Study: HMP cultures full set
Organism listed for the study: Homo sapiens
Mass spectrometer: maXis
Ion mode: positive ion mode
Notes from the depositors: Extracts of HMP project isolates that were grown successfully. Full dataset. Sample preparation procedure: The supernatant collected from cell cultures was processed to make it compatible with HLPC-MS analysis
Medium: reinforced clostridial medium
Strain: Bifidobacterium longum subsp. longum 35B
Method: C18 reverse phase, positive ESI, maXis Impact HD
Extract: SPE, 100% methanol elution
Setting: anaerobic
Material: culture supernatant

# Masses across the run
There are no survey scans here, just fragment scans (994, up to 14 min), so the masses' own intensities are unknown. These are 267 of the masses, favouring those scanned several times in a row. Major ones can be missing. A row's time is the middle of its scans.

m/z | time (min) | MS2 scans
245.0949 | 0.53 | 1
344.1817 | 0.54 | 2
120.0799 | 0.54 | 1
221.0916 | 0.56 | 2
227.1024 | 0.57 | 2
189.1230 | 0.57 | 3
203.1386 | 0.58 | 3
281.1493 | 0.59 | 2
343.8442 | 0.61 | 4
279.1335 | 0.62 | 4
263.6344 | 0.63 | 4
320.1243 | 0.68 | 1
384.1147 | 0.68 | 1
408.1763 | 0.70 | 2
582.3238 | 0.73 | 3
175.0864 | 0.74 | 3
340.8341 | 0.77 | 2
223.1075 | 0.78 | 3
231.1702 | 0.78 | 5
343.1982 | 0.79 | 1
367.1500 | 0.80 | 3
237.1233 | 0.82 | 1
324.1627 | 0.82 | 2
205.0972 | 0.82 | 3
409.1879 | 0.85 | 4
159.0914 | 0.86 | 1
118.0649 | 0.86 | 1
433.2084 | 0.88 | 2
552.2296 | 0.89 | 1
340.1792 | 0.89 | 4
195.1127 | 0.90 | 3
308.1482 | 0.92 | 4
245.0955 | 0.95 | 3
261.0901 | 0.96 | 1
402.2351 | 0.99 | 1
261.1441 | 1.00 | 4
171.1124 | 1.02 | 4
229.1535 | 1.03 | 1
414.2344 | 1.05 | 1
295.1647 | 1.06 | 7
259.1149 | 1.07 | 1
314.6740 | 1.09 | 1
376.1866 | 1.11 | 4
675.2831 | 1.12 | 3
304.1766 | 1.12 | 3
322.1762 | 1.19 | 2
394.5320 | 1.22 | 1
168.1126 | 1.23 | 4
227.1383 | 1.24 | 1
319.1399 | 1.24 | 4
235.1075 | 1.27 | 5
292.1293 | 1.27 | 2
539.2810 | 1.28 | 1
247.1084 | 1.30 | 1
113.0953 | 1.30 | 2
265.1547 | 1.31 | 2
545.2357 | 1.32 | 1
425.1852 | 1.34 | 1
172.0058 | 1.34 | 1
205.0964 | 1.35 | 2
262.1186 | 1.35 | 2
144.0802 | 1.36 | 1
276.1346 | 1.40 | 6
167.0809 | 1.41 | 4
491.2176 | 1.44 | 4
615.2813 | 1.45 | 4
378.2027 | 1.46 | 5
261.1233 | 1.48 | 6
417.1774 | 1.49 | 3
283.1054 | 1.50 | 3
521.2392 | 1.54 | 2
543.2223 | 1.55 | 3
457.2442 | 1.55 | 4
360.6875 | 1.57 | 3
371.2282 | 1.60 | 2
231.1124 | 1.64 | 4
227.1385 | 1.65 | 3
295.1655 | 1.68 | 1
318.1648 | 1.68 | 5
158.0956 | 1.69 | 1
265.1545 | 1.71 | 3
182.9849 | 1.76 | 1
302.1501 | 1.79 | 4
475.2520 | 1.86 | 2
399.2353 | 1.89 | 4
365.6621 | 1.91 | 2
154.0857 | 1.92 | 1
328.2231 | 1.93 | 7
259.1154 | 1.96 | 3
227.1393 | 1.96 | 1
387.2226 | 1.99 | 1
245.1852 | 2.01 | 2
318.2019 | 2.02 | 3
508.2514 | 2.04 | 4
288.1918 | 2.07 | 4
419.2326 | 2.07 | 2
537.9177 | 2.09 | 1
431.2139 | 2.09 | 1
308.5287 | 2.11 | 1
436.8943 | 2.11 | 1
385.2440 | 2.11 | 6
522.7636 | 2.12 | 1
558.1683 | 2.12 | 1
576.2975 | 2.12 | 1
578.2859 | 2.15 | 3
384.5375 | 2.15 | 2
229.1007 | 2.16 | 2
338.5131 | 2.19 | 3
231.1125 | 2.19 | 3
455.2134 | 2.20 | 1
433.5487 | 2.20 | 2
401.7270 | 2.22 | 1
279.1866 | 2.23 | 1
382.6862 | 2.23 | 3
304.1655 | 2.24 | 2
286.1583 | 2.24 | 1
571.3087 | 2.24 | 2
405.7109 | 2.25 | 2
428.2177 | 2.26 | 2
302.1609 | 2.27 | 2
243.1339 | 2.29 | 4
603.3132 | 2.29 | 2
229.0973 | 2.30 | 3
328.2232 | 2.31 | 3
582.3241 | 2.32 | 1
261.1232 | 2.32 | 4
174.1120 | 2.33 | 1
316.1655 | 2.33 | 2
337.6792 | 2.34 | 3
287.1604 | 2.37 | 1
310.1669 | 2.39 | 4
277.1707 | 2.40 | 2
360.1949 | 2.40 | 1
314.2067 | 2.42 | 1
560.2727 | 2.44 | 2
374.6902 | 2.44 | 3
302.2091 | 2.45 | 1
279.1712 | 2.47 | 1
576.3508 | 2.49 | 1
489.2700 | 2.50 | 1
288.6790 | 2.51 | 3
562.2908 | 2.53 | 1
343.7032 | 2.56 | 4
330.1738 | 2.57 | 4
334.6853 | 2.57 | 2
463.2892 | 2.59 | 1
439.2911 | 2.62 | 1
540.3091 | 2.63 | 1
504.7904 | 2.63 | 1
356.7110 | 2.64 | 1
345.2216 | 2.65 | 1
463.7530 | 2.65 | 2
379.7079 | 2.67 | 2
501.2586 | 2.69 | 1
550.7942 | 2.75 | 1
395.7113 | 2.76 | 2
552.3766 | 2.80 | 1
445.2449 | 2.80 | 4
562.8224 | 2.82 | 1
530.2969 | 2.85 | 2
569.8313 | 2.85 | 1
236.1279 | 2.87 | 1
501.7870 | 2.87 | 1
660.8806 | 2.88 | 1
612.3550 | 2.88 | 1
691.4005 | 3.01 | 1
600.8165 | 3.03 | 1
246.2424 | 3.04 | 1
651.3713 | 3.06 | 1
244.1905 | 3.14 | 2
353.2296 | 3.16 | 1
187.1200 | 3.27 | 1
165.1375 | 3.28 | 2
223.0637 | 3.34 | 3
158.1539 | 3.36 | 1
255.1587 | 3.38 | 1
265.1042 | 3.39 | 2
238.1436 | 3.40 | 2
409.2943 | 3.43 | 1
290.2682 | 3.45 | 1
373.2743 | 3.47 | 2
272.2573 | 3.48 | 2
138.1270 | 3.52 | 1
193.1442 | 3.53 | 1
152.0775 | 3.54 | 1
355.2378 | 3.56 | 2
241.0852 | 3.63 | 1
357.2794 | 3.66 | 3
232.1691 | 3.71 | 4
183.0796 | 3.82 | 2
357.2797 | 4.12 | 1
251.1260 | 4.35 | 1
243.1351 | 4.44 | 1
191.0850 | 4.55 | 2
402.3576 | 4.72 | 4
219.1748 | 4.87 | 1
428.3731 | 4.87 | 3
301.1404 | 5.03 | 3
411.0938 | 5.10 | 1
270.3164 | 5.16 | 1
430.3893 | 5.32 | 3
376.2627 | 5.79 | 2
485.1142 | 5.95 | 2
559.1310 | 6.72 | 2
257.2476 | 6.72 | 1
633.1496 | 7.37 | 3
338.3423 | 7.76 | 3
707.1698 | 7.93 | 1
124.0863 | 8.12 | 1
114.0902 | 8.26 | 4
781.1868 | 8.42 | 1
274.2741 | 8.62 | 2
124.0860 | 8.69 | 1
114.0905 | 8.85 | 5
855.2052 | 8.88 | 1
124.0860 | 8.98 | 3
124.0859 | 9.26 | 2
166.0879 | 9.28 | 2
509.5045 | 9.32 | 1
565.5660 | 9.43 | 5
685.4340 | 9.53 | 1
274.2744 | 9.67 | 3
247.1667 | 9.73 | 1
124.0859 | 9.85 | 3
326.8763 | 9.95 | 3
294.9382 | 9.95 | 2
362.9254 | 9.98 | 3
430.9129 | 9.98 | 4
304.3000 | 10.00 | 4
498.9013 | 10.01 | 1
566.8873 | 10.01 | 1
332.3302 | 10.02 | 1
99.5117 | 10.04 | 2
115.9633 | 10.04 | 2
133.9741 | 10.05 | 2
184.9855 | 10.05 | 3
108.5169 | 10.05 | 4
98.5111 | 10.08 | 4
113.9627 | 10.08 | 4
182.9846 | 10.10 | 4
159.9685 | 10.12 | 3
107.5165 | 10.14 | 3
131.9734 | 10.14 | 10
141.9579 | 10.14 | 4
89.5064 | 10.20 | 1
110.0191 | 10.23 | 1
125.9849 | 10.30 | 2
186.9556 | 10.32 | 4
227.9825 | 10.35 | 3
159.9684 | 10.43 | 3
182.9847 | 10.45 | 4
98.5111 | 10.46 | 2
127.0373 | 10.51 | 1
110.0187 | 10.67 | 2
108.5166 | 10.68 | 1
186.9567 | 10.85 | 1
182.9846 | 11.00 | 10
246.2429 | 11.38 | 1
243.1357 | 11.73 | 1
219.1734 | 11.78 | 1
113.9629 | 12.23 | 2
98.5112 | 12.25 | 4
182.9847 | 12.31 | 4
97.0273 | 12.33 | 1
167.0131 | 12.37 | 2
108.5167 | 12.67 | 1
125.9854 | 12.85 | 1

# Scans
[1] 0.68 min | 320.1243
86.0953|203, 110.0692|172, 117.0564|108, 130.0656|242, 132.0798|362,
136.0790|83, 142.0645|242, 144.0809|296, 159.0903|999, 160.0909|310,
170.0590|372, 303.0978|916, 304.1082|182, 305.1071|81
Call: [M+H]+ of C15H17N3O5; a weak lead is Tryptophyl-Aspartate, NC(Cc1c[nH]c2ccccc12)C(=O)NC(CC(=O)O)C(=O)O or something close to it. Likely class: Carboxylic acids and derivatives.
Peak assignments:
  86.0953 C5H12N+
  117.0564 C8H7N+•
  130.0656 C9H8N+
  132.0798 C9H10N+
  142.0645 C10H8N+
  144.0809 C10H10N+
  159.0903 C10H11N2+
  170.0590 C11H8NO+
  303.0978 C15H15N2O5+ (NH3 lost)

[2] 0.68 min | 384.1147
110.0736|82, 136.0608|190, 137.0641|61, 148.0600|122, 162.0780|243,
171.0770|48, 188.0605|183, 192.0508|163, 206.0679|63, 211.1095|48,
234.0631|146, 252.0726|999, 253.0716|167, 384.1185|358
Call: Tentative: S-N6-succinyladenosine (C14H17N5O8, [M+H]+), O=C(O)CC(Nc1ncnc2c1ncn2C1OC(CO)C(O)C1O)C(=O)O, or a close isomer. Class: Nucleosides, nucleotides, and analogues > Purine nucleosides.
Peak assignments:
  162.0780 C9H10N2O+•
  234.0631 C11H10N2O4+•
  252.0726 C9H10N5O4+
  253.0716 C13H9N4O2+

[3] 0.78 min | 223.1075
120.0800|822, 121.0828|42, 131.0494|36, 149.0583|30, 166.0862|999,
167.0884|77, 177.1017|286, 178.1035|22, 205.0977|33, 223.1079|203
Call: Neutral formula C11H14N2O3 ([M+H]+); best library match Glycyl-L-phenylalanine, SMILES NCC(=O)NC(Cc1ccccc1)C(=O)O. Class: Carboxylic acids and derivatives.
Peak assignments:
  120.0800 C8H10N+ phenylalanine immonium
  131.0494 C9H7O+ (C2H8N2O2 lost)
  149.0583 C9H9O2+ (C2H6N2O lost)
  166.0862 C9H12NO2+ (C2H3NO lost)
  177.1017 C10H13N2O+ (CH2O2 lost)
  205.0977 C11H13N2O2+ (H2O lost)
  223.1079 C11H15N2O3+ precursor

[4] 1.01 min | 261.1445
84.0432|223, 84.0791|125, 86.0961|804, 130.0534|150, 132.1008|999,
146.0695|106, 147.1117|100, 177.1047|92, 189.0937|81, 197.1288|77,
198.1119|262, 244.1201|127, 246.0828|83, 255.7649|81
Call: [M+H]+ of C11H20N2O5; probably gamma-Glutamylleucine, CC(C)CC(NC(=O)CCC(N)C(=O)O)C(=O)O or a near isomer. Likely class: Carboxylic acids and derivatives.
Peak assignments:
  84.0432 C4H6NO+
  86.0961 C5H12N+
  132.1008 C6H14NO2+
  147.1117 C6H15N2O2+
  197.1288 C10H17N2O2+ (CH2O2 + H2O lost)
  198.1119 C10H16NO3+ (CH5NO2 lost)
Chance of each structure for C11H20N2O5 [M+H]+:
  27% gamma-Glutamylleucine, CC(C)CC(NC(=O)CCC(N)C(=O)O)C(=O)O
  17% gamma-Glu-Ile, CCC(C)C(NC(=O)CCC(N)C(=O)O)C(=O)O
  4% 2-[[(4S)-4-amino-4-carboxybutanoyl]amino]hexanoic acid, CCCCC(NC(=O)CCC(N)C(=O)O)C(=O)O
  52% not listed

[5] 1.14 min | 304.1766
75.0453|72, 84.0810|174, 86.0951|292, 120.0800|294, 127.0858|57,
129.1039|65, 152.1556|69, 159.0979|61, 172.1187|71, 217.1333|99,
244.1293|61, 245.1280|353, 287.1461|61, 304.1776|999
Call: [M+H]+ of C15H21N5O2; probably N=C(N)NCCCC1NC(=O)C(Cc2ccccc2)NC1=O or a near isomer. Likely class: Carboxylic acids and derivatives. A better scan would help confirm this.
Peak assignments:
  84.0810 C5H10N+
  86.0951 C5H12N+
  120.0800 C8H10N+
  127.0858 C6H11N2O+
  172.1187 C6H14N5O+
  217.1333 C13H17N2O+ (C2H5N3O lost)
  244.1293 C13H16N4O+•
  245.1280 C14H17N2O2+ (CH5N3 lost)
  304.1776 C15H22N5O2+ precursor

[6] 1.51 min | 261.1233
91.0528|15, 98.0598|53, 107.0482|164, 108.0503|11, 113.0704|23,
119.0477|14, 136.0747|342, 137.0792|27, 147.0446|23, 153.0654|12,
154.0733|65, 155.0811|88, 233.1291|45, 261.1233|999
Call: Neutral formula C14H16N2O3 ([M+H]+); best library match cyclo(tyrosyl-prolyl), SMILES O=C1C(Cc2ccc(O)cc2)N=C(O)C2CCCN12. (Carboxylic acids and derivatives).
Peak assignments:
  91.0528 C7H7+ benzyl/tropylium
  98.0598 C5H8NO+
  107.0482 C7H7O+ hydroxybenzyl
  113.0704 C5H9N2O+
  119.0477 C8H7O+
  136.0747 C8H10NO+ tyrosine immonium
  147.0446 C9H7O2+
  153.0654 C7H9N2O2+
  154.0733 C7H10N2O2+•
  155.0811 C7H11N2O2+
  233.1291 C13H17N2O2+ (CO lost)
  261.1233 C14H17N2O3+ precursor

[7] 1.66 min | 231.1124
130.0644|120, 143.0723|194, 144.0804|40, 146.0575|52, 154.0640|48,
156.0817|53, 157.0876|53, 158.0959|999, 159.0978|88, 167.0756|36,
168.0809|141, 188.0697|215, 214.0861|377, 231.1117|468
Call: C13H14N2O2, seen as [M+H]+. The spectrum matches Tetrahydroharman-3-carboxylic acid, CC1NC(C(=O)O)Cc2c1[nH]c1ccccc21 (MSI level 2). Class: Harmala alkaloids.
Peak assignments:
  130.0644 C9H8N+ indolylmethyl (quinolinium)
  143.0723 C10H9N+•
  144.0804 C10H10N+ (C3H5NO2 lost)
  154.0640 C11H8N+ (C2H7NO2 lost)
  158.0959 C11H12N+ (C2H3NO2 lost)
  168.0809 C12H10N+ (CH5NO2 lost)
  188.0697 C11H10NO2+ (C2H5N lost)
  214.0861 C13H12NO2+ (NH3 lost)
  231.1117 C13H15N2O2+ precursor

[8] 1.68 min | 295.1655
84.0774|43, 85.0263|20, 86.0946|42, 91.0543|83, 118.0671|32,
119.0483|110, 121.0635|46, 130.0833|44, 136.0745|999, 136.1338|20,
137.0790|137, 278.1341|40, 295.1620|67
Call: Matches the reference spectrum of H-Tyr-Leu-OH. Formula C15H22N2O4, ion [M+H]+, structure CC(C)CC(NC(=O)C(N)Cc1ccc(O)cc1)C(=O)O. Could also be H-Tyr-Ile-OH (CCC(C)C(NC(=O)C(N)Cc1ccc(O)cc1)C(=O)O). Class: Organic acids and derivatives / Carboxylic acids and derivatives.
Peak assignments:
  91.0543 C7H7+
  119.0483 C8H7O+
  121.0635 C8H9O+
  136.0745 C8H10NO+
  295.1620 C15H23N2O4+ precursor

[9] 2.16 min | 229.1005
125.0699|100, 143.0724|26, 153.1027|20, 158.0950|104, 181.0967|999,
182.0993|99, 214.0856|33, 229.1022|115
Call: [M+H]+ of C10H16N2O2S; a weak lead is cyclo(methionylpropyl), CSCCC1NC(=O)C2CCCN2C1=O or something close to it. Likely class: Carboxylic acids and derivatives.
Peak assignments:
  125.0699 C6H9N2O+
  181.0967 C9H13N2O2+ (CH4S lost)
  229.1022 C10H17N2O2S+ precursor

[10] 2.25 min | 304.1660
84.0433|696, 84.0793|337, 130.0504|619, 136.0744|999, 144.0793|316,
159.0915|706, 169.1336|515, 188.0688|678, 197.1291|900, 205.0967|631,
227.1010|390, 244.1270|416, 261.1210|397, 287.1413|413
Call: [M+H]+ of C16H21N3O3; a weak lead is Val-trp, CC(C)C(N)C(=O)NC(Cc1c[nH]c2ccccc12)C(=O)O or something close to it. Likely class: Carboxylic acids and derivatives.
Peak assignments:
  84.0433 C4H6NO+
  84.0793 C5H10N+
  130.0504 C5H8NO3+
  136.0744 C8H10NO+
  144.0793 C10H10N+
  159.0915 C10H11N2+
  169.1336 C9H17N2O+
  188.0688 C11H10NO2+
  197.1291 C10H17N2O2+
  205.0967 C11H13N2O2+ (C5H9NO lost)
  261.1210 C14H17N2O3+ (C2H5N lost)
Chance of each structure for C16H21N3O3 [M+H]+:
  20% Val-trp, CC(C)C(N)C(=O)NC(Cc1c[nH]c2ccccc12)C(=O)O
  17% tryptophylvaline, CC(C)C(NC(=O)C(N)Cc1c[nH]c2ccccc12)C(=O)O
  63% not listed

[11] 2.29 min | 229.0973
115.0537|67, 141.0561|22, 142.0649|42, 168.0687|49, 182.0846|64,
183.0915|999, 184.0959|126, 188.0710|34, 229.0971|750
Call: [M+H]+ of C13H12N2O2, probably CC1=NC(C(=O)O)Cc2c1[nH]c1ccccc21.
Peak assignments:
  115.0537 C9H7+
  142.0649 C10H8N+ (C3H5NO2 lost)
  183.0915 C12H11N2+ (CH2O2 lost)
  229.0971 C13H13N2O2+ precursor
Chance of each structure for C13H12N2O2 [M+H]+:
  72% CC1=NC(C(=O)O)Cc2c1[nH]c1ccccc21
  28% not listed

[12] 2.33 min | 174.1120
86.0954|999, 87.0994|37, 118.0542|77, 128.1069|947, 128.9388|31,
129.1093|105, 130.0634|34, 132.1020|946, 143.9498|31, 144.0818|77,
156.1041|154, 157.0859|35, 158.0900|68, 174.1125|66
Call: Level 2: N-acetyl-l-leucine | C8H15NO3 | [M+H]+ | CC(=O)NC(CC(C)C)C(=O)O Stereochemistry is not determined. Compound class: Organic acids and derivatives > Carboxylic acids and derivatives.
Peak assignments:
  86.0954 C5H12N+ (C3H4O3 lost)
  128.1069 C7H14NO+ (CH2O2 lost)
  132.1020 C6H14NO2+ (C2H2O lost)
  174.1125 C8H16NO3+ precursor

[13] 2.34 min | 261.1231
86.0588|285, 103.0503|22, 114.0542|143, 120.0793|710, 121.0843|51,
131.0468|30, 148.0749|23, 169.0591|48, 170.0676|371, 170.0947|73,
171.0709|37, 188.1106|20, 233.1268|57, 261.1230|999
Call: [M+H]+ of C14H16N2O3. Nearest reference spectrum cyclo(Phe-4-Hyp), c1(CC2NC(=O)C3CC(O)CN3C2=O)ccccc1; the fit is partial, so an isomer is as likely. Belongs to Carboxylic acids and derivatives.
Peak assignments:
  114.0542 C5H8NO2+
  120.0793 C8H10N+
  170.0676 C7H10N2O3+•
  233.1268 C13H17N2O2+ (CO lost)
  261.1230 C14H17N2O3+ precursor

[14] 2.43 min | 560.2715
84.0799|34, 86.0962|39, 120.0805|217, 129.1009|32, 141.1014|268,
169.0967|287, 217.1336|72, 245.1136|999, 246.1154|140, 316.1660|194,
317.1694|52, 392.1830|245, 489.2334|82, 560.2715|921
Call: [M+H]+ of C27H37N5O8; probably CC(N)C(=O)N1CCCC1C(=O)NC(Cc1ccccc1)C(=O)N1CCCC1C(=O)NC(CCC(=O)O)C(=O)O or a near isomer. Likely class: Polypeptides.
Peak assignments:
  120.0805 C8H10N+
  141.1014 C7H13N2O+
  169.0967 C8H13N2O2+
  217.1336 C13H17N2O+
  245.1136 C10H17N2O5+
  392.1830 C24H26NO4+
  489.2334 C24H33N4O7+ (C3H5NO lost)
  560.2715 C27H38N5O8+ precursor

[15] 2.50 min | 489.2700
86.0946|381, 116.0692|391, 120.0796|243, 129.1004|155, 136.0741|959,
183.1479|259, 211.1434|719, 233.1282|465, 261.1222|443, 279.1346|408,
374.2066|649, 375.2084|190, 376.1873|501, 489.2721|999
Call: [M+H]+ of C25H36N4O6; a weak lead is CC(C)CC(N)C(=O)N1CCCC1C(=O)NC(Cc1ccc(O)cc1)C(=O)N1CCCC1C(=O)O or something close to it. Likely class: Polypeptides.
Peak assignments:
  116.0692 C5H10NO2+
  120.0796 C8H10N+
  136.0741 C8H10NO+
  183.1479 C10H19N2O+
  211.1434 C11H19N2O2+
  233.1282 C13H17N2O2+
  261.1222 C14H17N2O3+
  374.2066 C20H28N3O4+
  489.2721 C25H37N4O6+ precursor
Chance of each structure for C25H36N4O6 [M+H]+:
  34% CC(C)CC(N)C(=O)N1CCCC1C(=O)NC(Cc1ccc(O)cc1)C(=O)N1CCCC1C(=O)O
  6% CCC(C)C(N)C(=O)N1CCCC1C(=O)NC(Cc1ccc(O)cc1)C(=O)N1CCCC1C(=O)O (in silico)
  60% not listed

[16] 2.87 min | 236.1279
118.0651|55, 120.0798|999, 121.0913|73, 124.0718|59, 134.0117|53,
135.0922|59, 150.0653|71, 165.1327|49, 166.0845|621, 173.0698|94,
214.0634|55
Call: [M+H]+ of C13H17NO3; probably Phe-C4:0, CCCC(=O)NC(Cc1ccccc1)C(=O)O or a near isomer. Likely class: Carboxylic acids and derivatives. A better scan would help confirm this.
Peak assignments:
  118.0651 C8H8N+
  120.0798 C8H10N+
  166.0845 C9H12NO2+ (C4H6O lost)
Chance of each structure for C13H17NO3 [M+H]+:
  48% Phe-C4:0, CCCC(=O)NC(Cc1ccccc1)C(=O)O
  16% 2-(2-methylpropanoylamino)-3-phenylpropanoic acid, CC(C)C(=O)NC(Cc1ccccc1)C(=O)O
  36% not listed

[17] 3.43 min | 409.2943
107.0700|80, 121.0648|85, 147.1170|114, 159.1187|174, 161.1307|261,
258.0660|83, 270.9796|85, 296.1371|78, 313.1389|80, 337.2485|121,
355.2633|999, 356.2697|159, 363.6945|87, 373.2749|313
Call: [M+H]+ of C24H40O5; a weak lead is Muricholic acid, CC(CCC(=O)O)C1CCC2C3C(O)C(O)C4CC(O)CCC4(C)C3CCC12C or something close to it. Likely class: Steroids and steroid derivatives.
Peak assignments:
  107.0700 C4H11O3+
  121.0648 C8H9O+
  147.1170 C11H15+
  161.1307 C12H17+
  337.2485 C24H33O+
  355.2633 C24H35O2+ (3 H2O lost)
  356.2697 C24H36O2+•
  373.2749 C24H37O3+ (2 H2O lost)
Chance of each structure for C24H40O5 [M+H]+:
  21% Muricholic acid, CC(CCC(=O)O)C1CCC2C3C(O)C(O)C4CC(O)CCC4(C)C3CCC12C
  5% 1,3,12-Trihydroxycholan-24-oic acid, CC(CCC(=O)O)C1CCC2C3CCC4CC(O)CC(O)C4(C)C3CC(O)C12C
  74% not listed

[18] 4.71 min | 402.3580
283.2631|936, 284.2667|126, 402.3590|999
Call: [M]+ of C23H48NO4; probably 2-hexadecanoyloxyethyl-bis(2-hydroxyethyl)-methylazanium, CCCCCCCCCCCCCCCC(=O)OCC[N+](C)(CCO)CCO or a near isomer.
Peak assignments:
  283.2631 C18H35O2+
  402.3590 C23H48NO4+ precursor

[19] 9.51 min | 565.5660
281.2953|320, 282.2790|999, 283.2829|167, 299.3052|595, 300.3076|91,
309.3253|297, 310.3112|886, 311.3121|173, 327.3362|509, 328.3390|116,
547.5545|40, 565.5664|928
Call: [M+H]+ of C36H72N2O2; probably N-[2-(hexadecanoylamino)ethyl]octadecanamide, CCCCCCCCCCCCCCCCCC(=O)NCCNC(=O)CCCCCCCCCCCCCCC or a near isomer. Likely class: Fatty Acyls.
Peak assignments:
  281.2953 C18H37N2+
  282.2790 C18H36NO+
  299.3052 C18H39N2O+
  309.3253 C20H41N2+
  310.3112 C20H40NO+
  327.3362 C20H43N2O+
  547.5545 C36H71N2O+ (H2O lost)
  565.5664 C36H73N2O2+ precursor

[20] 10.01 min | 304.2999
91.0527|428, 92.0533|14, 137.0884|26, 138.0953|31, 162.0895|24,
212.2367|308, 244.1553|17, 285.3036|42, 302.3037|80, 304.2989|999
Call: Benzododecinium, CCCCCCCCCCCC[N+](C)(C)Cc1ccccc1 or a close isomer (C21H38N, [M]+). Likely class: Benzene and substituted derivatives.
Peak assignments:
  91.0527 C7H7+
  212.2367 C14H30N+ (C7H8 lost)
  304.2989 C21H38N+ precursor

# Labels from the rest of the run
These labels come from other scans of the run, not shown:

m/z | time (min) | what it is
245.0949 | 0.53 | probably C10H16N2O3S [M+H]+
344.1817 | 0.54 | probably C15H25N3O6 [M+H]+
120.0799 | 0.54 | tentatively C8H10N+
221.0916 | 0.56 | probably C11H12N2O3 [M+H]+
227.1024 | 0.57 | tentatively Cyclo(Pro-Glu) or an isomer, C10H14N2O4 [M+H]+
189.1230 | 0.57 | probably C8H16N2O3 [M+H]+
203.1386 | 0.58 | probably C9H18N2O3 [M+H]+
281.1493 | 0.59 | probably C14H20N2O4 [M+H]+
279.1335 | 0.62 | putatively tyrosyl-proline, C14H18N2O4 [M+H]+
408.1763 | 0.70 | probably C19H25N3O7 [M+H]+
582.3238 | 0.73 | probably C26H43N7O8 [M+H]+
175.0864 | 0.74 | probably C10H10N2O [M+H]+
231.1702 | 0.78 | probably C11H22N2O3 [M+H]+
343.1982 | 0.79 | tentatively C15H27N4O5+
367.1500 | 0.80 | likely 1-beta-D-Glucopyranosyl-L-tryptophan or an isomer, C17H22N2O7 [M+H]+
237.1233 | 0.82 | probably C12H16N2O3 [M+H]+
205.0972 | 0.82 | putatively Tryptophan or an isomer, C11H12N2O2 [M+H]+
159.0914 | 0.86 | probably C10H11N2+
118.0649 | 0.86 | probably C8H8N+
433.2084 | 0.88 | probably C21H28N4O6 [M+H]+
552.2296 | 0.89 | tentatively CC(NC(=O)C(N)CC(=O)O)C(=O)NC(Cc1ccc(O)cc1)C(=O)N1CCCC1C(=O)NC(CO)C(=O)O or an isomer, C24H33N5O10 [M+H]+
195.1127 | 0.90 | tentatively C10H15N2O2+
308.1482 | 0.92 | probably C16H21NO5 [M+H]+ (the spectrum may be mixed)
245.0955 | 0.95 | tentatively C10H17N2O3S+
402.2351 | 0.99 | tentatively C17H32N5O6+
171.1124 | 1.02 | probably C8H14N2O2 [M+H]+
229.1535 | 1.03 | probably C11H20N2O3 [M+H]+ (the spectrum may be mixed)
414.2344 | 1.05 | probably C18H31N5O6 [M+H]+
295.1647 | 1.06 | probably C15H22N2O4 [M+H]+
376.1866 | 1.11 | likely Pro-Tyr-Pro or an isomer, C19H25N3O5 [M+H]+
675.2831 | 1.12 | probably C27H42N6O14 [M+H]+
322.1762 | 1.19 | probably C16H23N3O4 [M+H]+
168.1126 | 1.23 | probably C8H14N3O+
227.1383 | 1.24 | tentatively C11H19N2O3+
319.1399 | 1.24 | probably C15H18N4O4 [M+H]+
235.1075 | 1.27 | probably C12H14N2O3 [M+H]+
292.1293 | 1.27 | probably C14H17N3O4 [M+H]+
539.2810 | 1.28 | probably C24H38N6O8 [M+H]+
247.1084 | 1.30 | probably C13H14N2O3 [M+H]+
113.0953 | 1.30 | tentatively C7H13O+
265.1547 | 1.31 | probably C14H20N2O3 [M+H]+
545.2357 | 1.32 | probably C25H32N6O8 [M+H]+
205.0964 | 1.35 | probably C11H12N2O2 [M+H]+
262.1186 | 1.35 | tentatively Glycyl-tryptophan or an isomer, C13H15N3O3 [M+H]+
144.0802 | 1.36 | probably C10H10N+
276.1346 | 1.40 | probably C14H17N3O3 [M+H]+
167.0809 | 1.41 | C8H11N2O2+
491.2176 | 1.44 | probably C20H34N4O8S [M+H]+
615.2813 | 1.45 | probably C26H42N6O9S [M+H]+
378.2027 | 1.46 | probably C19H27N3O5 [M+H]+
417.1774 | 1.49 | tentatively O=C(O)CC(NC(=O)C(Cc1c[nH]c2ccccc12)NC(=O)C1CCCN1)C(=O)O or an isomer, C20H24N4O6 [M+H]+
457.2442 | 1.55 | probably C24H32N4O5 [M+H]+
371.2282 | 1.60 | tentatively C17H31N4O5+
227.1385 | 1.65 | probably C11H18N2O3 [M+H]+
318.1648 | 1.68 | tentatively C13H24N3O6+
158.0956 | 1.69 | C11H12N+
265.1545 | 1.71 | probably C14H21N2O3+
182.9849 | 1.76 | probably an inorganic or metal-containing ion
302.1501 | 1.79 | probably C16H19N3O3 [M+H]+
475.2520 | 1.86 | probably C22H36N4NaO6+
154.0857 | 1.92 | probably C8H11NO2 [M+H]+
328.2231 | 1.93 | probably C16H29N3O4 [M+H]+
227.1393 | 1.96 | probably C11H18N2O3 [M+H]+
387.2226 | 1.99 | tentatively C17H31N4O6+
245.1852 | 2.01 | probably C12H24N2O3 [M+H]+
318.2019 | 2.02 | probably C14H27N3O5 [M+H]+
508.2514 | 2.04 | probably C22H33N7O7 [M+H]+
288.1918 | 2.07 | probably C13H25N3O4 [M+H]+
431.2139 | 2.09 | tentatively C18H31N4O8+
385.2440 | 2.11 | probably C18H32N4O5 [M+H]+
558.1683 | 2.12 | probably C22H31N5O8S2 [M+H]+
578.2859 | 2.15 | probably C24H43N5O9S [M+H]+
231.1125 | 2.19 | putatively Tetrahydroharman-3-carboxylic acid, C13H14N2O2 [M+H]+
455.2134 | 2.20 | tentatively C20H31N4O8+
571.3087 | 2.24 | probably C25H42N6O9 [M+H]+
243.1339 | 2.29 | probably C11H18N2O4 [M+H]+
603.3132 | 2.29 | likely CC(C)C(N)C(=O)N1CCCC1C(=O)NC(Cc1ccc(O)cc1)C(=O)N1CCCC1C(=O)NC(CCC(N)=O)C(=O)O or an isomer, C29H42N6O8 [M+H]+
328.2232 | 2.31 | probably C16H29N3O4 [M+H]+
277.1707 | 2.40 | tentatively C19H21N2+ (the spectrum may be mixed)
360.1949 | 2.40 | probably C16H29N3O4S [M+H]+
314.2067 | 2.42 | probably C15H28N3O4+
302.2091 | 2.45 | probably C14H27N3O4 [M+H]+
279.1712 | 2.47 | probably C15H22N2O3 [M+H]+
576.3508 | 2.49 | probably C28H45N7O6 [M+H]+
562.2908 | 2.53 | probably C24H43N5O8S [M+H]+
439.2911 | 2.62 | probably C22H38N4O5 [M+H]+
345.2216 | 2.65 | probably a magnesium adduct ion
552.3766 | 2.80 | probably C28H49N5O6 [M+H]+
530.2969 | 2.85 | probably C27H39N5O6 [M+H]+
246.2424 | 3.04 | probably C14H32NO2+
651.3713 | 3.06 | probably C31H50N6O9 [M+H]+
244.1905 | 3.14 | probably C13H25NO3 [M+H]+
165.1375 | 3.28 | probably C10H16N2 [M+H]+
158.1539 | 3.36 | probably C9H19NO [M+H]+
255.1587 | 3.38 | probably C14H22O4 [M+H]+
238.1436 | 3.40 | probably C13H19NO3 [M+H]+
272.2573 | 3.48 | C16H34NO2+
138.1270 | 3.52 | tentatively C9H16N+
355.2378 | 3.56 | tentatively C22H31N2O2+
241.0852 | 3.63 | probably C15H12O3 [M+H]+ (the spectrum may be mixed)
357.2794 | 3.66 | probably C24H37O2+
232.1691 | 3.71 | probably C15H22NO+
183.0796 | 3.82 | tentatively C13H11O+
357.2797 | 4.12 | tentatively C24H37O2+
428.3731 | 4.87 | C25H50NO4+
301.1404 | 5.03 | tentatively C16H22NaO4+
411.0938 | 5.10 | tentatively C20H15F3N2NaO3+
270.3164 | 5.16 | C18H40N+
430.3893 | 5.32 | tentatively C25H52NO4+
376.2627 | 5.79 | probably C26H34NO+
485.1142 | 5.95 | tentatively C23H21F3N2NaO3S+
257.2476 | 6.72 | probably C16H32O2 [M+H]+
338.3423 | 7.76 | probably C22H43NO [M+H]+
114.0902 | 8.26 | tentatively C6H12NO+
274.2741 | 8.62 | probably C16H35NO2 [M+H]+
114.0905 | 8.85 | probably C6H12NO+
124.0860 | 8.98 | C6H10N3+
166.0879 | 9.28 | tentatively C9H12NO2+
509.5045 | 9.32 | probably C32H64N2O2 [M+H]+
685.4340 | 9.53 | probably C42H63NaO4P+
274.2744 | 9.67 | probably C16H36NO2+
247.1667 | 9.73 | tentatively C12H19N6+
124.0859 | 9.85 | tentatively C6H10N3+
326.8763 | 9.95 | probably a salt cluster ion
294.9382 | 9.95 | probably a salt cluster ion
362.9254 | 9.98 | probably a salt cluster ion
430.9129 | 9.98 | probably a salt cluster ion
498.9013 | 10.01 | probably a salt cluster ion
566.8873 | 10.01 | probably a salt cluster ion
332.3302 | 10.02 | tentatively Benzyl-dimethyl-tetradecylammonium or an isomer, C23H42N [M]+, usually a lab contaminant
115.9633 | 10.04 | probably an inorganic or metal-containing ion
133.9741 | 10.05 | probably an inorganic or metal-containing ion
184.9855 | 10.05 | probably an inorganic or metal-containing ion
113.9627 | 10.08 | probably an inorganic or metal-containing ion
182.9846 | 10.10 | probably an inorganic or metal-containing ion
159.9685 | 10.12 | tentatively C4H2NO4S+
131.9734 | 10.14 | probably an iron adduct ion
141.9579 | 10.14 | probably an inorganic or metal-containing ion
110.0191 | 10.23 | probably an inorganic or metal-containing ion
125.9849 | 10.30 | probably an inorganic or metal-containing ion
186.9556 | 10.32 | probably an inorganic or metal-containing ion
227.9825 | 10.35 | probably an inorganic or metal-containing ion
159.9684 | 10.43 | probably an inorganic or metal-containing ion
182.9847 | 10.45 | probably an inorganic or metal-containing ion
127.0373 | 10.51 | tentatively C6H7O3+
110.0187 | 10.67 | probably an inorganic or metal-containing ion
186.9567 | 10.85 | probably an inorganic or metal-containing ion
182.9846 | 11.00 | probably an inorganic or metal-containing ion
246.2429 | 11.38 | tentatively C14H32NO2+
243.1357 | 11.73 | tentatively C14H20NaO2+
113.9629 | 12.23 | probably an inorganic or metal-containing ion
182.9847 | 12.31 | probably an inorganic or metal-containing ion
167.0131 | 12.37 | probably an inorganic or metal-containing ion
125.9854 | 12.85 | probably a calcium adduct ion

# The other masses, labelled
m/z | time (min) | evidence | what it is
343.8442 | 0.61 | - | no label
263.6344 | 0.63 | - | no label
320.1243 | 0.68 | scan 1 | tentatively Tryptophyl-Aspartate or an isomer, C15H17N3O5 [M+H]+
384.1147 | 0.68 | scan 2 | tentatively S-N6-succinyladenosine or an isomer, C14H17N5O8 [M+H]+
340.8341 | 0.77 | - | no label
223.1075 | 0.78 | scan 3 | putatively Glycyl-L-phenylalanine, C11H14N2O3 [M+H]+
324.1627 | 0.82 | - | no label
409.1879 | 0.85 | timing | probably [2M+H]+ of the molecule that gives 205.0972 (putatively Tryptophan or an isomer)
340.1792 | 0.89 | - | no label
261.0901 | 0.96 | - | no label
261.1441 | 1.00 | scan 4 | likely gamma-Glutamylleucine or an isomer, C11H20N2O5 [M+H]+
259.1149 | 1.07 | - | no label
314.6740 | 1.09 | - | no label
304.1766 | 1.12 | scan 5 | likely N=C(N)NCCCC1NC(=O)C(Cc2ccccc2)NC1=O or an isomer, C15H21N5O2 [M+H]+
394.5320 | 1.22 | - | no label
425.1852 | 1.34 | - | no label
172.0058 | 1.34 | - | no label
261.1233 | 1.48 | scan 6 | putatively cyclo(tyrosyl-prolyl), C14H16N2O3 [M+H]+
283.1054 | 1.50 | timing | probably [M+Na]+ of the molecule that gives 261.1233 (putatively cyclo(tyrosyl-prolyl))
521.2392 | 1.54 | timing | probably [2M+H]+ of the molecule that gives 261.1233 (putatively cyclo(tyrosyl-prolyl))
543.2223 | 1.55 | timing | probably [2M+Na]+ of the molecule that gives 261.1233 (putatively cyclo(tyrosyl-prolyl))
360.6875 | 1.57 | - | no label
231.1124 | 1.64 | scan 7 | putatively Tetrahydroharman-3-carboxylic acid, C13H14N2O2 [M+H]+
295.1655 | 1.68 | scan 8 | putatively H-Tyr-Leu-OH or an isomer, C15H22N2O4 [M+H]+
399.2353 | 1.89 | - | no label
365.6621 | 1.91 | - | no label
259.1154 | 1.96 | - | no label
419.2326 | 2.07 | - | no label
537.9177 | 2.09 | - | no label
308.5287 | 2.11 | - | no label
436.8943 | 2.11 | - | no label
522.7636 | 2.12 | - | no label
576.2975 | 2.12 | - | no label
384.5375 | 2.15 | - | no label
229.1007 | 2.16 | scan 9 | tentatively cyclo(methionylpropyl) or an isomer, C10H16N2O2S [M+H]+
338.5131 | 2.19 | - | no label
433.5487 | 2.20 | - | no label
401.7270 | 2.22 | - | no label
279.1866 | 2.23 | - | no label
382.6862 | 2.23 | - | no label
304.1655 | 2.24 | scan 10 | tentatively Val-trp or an isomer, C16H21N3O3 [M+H]+
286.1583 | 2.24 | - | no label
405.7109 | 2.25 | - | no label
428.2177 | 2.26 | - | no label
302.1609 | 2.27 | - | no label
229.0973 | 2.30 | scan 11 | likely CC1=NC(C(=O)O)Cc2c1[nH]c1ccccc21, C13H12N2O2 [M+H]+
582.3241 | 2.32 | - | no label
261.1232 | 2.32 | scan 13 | tentatively cyclo(Phe-4-Hyp) or an isomer, C14H16N2O3 [M+H]+
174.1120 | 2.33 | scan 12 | putatively N-acetyl-l-leucine or an isomer, C8H15NO3 [M+H]+
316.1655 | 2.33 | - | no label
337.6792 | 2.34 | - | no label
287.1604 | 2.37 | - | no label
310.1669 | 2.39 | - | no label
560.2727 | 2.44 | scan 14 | likely CC(N)C(=O)N1CCCC1C(=O)NC(Cc1ccccc1)C(=O)N1CCCC1C(=O)NC(CCC(=O)O)C(=O)O or an isomer, C27H37N5O8 [M+H]+
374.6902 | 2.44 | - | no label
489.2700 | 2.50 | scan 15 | tentatively CC(C)CC(N)C(=O)N1CCCC1C(=O)NC(Cc1ccc(O)cc1)C(=O)N1CCCC1C(=O)O or an isomer, C25H36N4O6 [M+H]+
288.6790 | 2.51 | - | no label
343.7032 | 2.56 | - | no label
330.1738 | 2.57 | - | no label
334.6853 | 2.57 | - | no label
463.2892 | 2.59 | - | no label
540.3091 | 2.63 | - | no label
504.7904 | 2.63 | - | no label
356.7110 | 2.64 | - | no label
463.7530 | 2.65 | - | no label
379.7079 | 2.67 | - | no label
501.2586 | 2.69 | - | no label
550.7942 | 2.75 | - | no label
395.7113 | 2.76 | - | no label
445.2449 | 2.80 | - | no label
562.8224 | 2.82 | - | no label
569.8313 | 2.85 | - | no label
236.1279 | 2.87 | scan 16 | likely Phe-C4:0 or an isomer, C13H17NO3 [M+H]+
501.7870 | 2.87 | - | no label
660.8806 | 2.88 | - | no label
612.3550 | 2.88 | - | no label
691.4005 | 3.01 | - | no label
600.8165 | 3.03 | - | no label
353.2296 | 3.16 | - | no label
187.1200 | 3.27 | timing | probably [M+Na]+ of the molecule that gives 165.1375 (C10H16N2)
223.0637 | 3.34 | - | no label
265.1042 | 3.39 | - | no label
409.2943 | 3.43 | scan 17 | tentatively Muricholic acid or an isomer, C24H40O5 [M+H]+
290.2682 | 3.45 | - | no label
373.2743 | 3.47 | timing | probably [M+H-2H2O]+ of the molecule that gives 409.2943 (tentatively Muricholic acid or an isomer)
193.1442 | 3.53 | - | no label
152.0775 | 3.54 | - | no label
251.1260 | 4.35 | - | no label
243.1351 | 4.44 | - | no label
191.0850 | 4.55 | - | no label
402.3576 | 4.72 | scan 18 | likely 2-hexadecanoyloxyethyl-bis(2-hydroxyethyl)-methylazanium or an isomer, C23H48NO4 [M]+, usually a lab contaminant
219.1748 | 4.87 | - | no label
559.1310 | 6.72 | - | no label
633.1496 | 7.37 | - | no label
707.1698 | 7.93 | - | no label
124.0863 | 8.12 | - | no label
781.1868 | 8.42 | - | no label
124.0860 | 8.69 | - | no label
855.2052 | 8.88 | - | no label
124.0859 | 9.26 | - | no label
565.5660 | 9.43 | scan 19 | likely N-[2-(hexadecanoylamino)ethyl]octadecanamide or an isomer, C36H72N2O2 [M+H]+, usually a lab contaminant
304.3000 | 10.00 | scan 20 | Benzododecinium or an isomer, C21H38N [M]+, usually a lab contaminant
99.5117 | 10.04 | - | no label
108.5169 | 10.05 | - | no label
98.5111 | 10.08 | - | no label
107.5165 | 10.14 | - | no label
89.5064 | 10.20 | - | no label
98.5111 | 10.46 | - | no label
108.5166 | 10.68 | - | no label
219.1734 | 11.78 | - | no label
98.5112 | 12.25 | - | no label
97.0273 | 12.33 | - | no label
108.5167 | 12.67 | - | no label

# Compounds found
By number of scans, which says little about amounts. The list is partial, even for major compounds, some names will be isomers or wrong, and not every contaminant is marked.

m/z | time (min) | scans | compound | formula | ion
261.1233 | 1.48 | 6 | putatively cyclo(tyrosyl-prolyl) | C14H16N2O3 | [M+H]+
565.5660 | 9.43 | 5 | likely N-[2-(hexadecanoylamino)ethyl]octadecanamide or an isomer, usually a lab contaminant | C36H72N2O2 | [M+H]+
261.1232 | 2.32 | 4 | tentatively cyclo(Phe-4-Hyp) or an isomer | C14H16N2O3 | [M+H]+
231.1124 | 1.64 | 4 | putatively Tetrahydroharman-3-carboxylic acid | C13H14N2O2 | [M+H]+
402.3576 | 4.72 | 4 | likely 2-hexadecanoyloxyethyl-bis(2-hydroxyethyl)-methylazanium or an isomer, usually a lab contaminant | C23H48NO4 | [M]+
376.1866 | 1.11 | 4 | likely Pro-Tyr-Pro or an isomer | C19H25N3O5 | [M+H]+
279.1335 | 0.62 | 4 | putatively tyrosyl-proline | C14H18N2O4 | [M+H]+
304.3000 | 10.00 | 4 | Benzododecinium or an isomer, usually a lab contaminant | C21H38N | [M]+
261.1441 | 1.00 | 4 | likely gamma-Glutamylleucine or an isomer | C11H20N2O5 | [M+H]+
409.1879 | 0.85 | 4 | putatively Tryptophan or an isomer | C11H12N2O2 | probably [2M+H]+
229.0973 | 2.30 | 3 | likely CC1=NC(C(=O)O)Cc2c1[nH]c1ccccc21 | C13H12N2O2 | [M+H]+
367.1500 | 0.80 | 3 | likely 1-beta-D-Glucopyranosyl-L-tryptophan or an isomer | C17H22N2O7 | [M+H]+
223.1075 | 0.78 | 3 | putatively Glycyl-L-phenylalanine | C11H14N2O3 | [M+H]+
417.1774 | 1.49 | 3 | tentatively O=C(O)CC(NC(=O)C(Cc1c[nH]c2ccccc12)NC(=O)C1CCCN1)C(=O)O or an isomer | C20H24N4O6 | [M+H]+
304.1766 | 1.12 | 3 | likely N=C(N)NCCCC1NC(=O)C(Cc2ccccc2)NC1=O or an isomer | C15H21N5O2 | [M+H]+
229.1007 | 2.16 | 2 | tentatively cyclo(methionylpropyl) or an isomer | C10H16N2O2S | [M+H]+
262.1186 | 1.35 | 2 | tentatively Glycyl-tryptophan or an isomer | C13H15N3O3 | [M+H]+
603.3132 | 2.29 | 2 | likely CC(C)C(N)C(=O)N1CCCC1C(=O)NC(Cc1ccc(O)cc1)C(=O)N1CCCC1C(=O)NC(CCC(N)=O)C(=O)O or an isomer | C29H42N6O8 | [M+H]+
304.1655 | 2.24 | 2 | tentatively Val-trp or an isomer | C16H21N3O3 | [M+H]+
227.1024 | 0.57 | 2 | tentatively Cyclo(Pro-Glu) or an isomer | C10H14N2O4 | [M+H]+
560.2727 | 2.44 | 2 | likely CC(N)C(=O)N1CCCC1C(=O)NC(Cc1ccccc1)C(=O)N1CCCC1C(=O)NC(CCC(=O)O)C(=O)O or an isomer | C27H37N5O8 | [M+H]+
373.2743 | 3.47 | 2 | tentatively Muricholic acid or an isomer | C24H40O5 | probably [M+H-2H2O]+
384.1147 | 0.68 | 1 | tentatively S-N6-succinyladenosine or an isomer | C14H17N5O8 | [M+H]+
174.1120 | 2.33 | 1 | putatively N-acetyl-l-leucine or an isomer | C8H15NO3 | [M+H]+
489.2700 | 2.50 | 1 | tentatively CC(C)CC(N)C(=O)N1CCCC1C(=O)NC(Cc1ccc(O)cc1)C(=O)N1CCCC1C(=O)O or an isomer | C25H36N4O6 | [M+H]+
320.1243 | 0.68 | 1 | tentatively Tryptophyl-Aspartate or an isomer | C15H17N3O5 | [M+H]+
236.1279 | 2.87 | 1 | likely Phe-C4:0 or an isomer | C13H17NO3 | [M+H]+
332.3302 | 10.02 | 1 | tentatively Benzyl-dimethyl-tetradecylammonium or an isomer, usually a lab contaminant | C23H42N | [M]+
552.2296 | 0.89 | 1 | tentatively CC(NC(=O)C(N)CC(=O)O)C(=O)NC(Cc1ccc(O)cc1)C(=O)N1CCCC1C(=O)NC(CO)C(=O)O or an isomer | C24H33N5O10 | [M+H]+
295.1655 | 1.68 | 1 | putatively H-Tyr-Leu-OH or an isomer | C15H22N2O4 | [M+H]+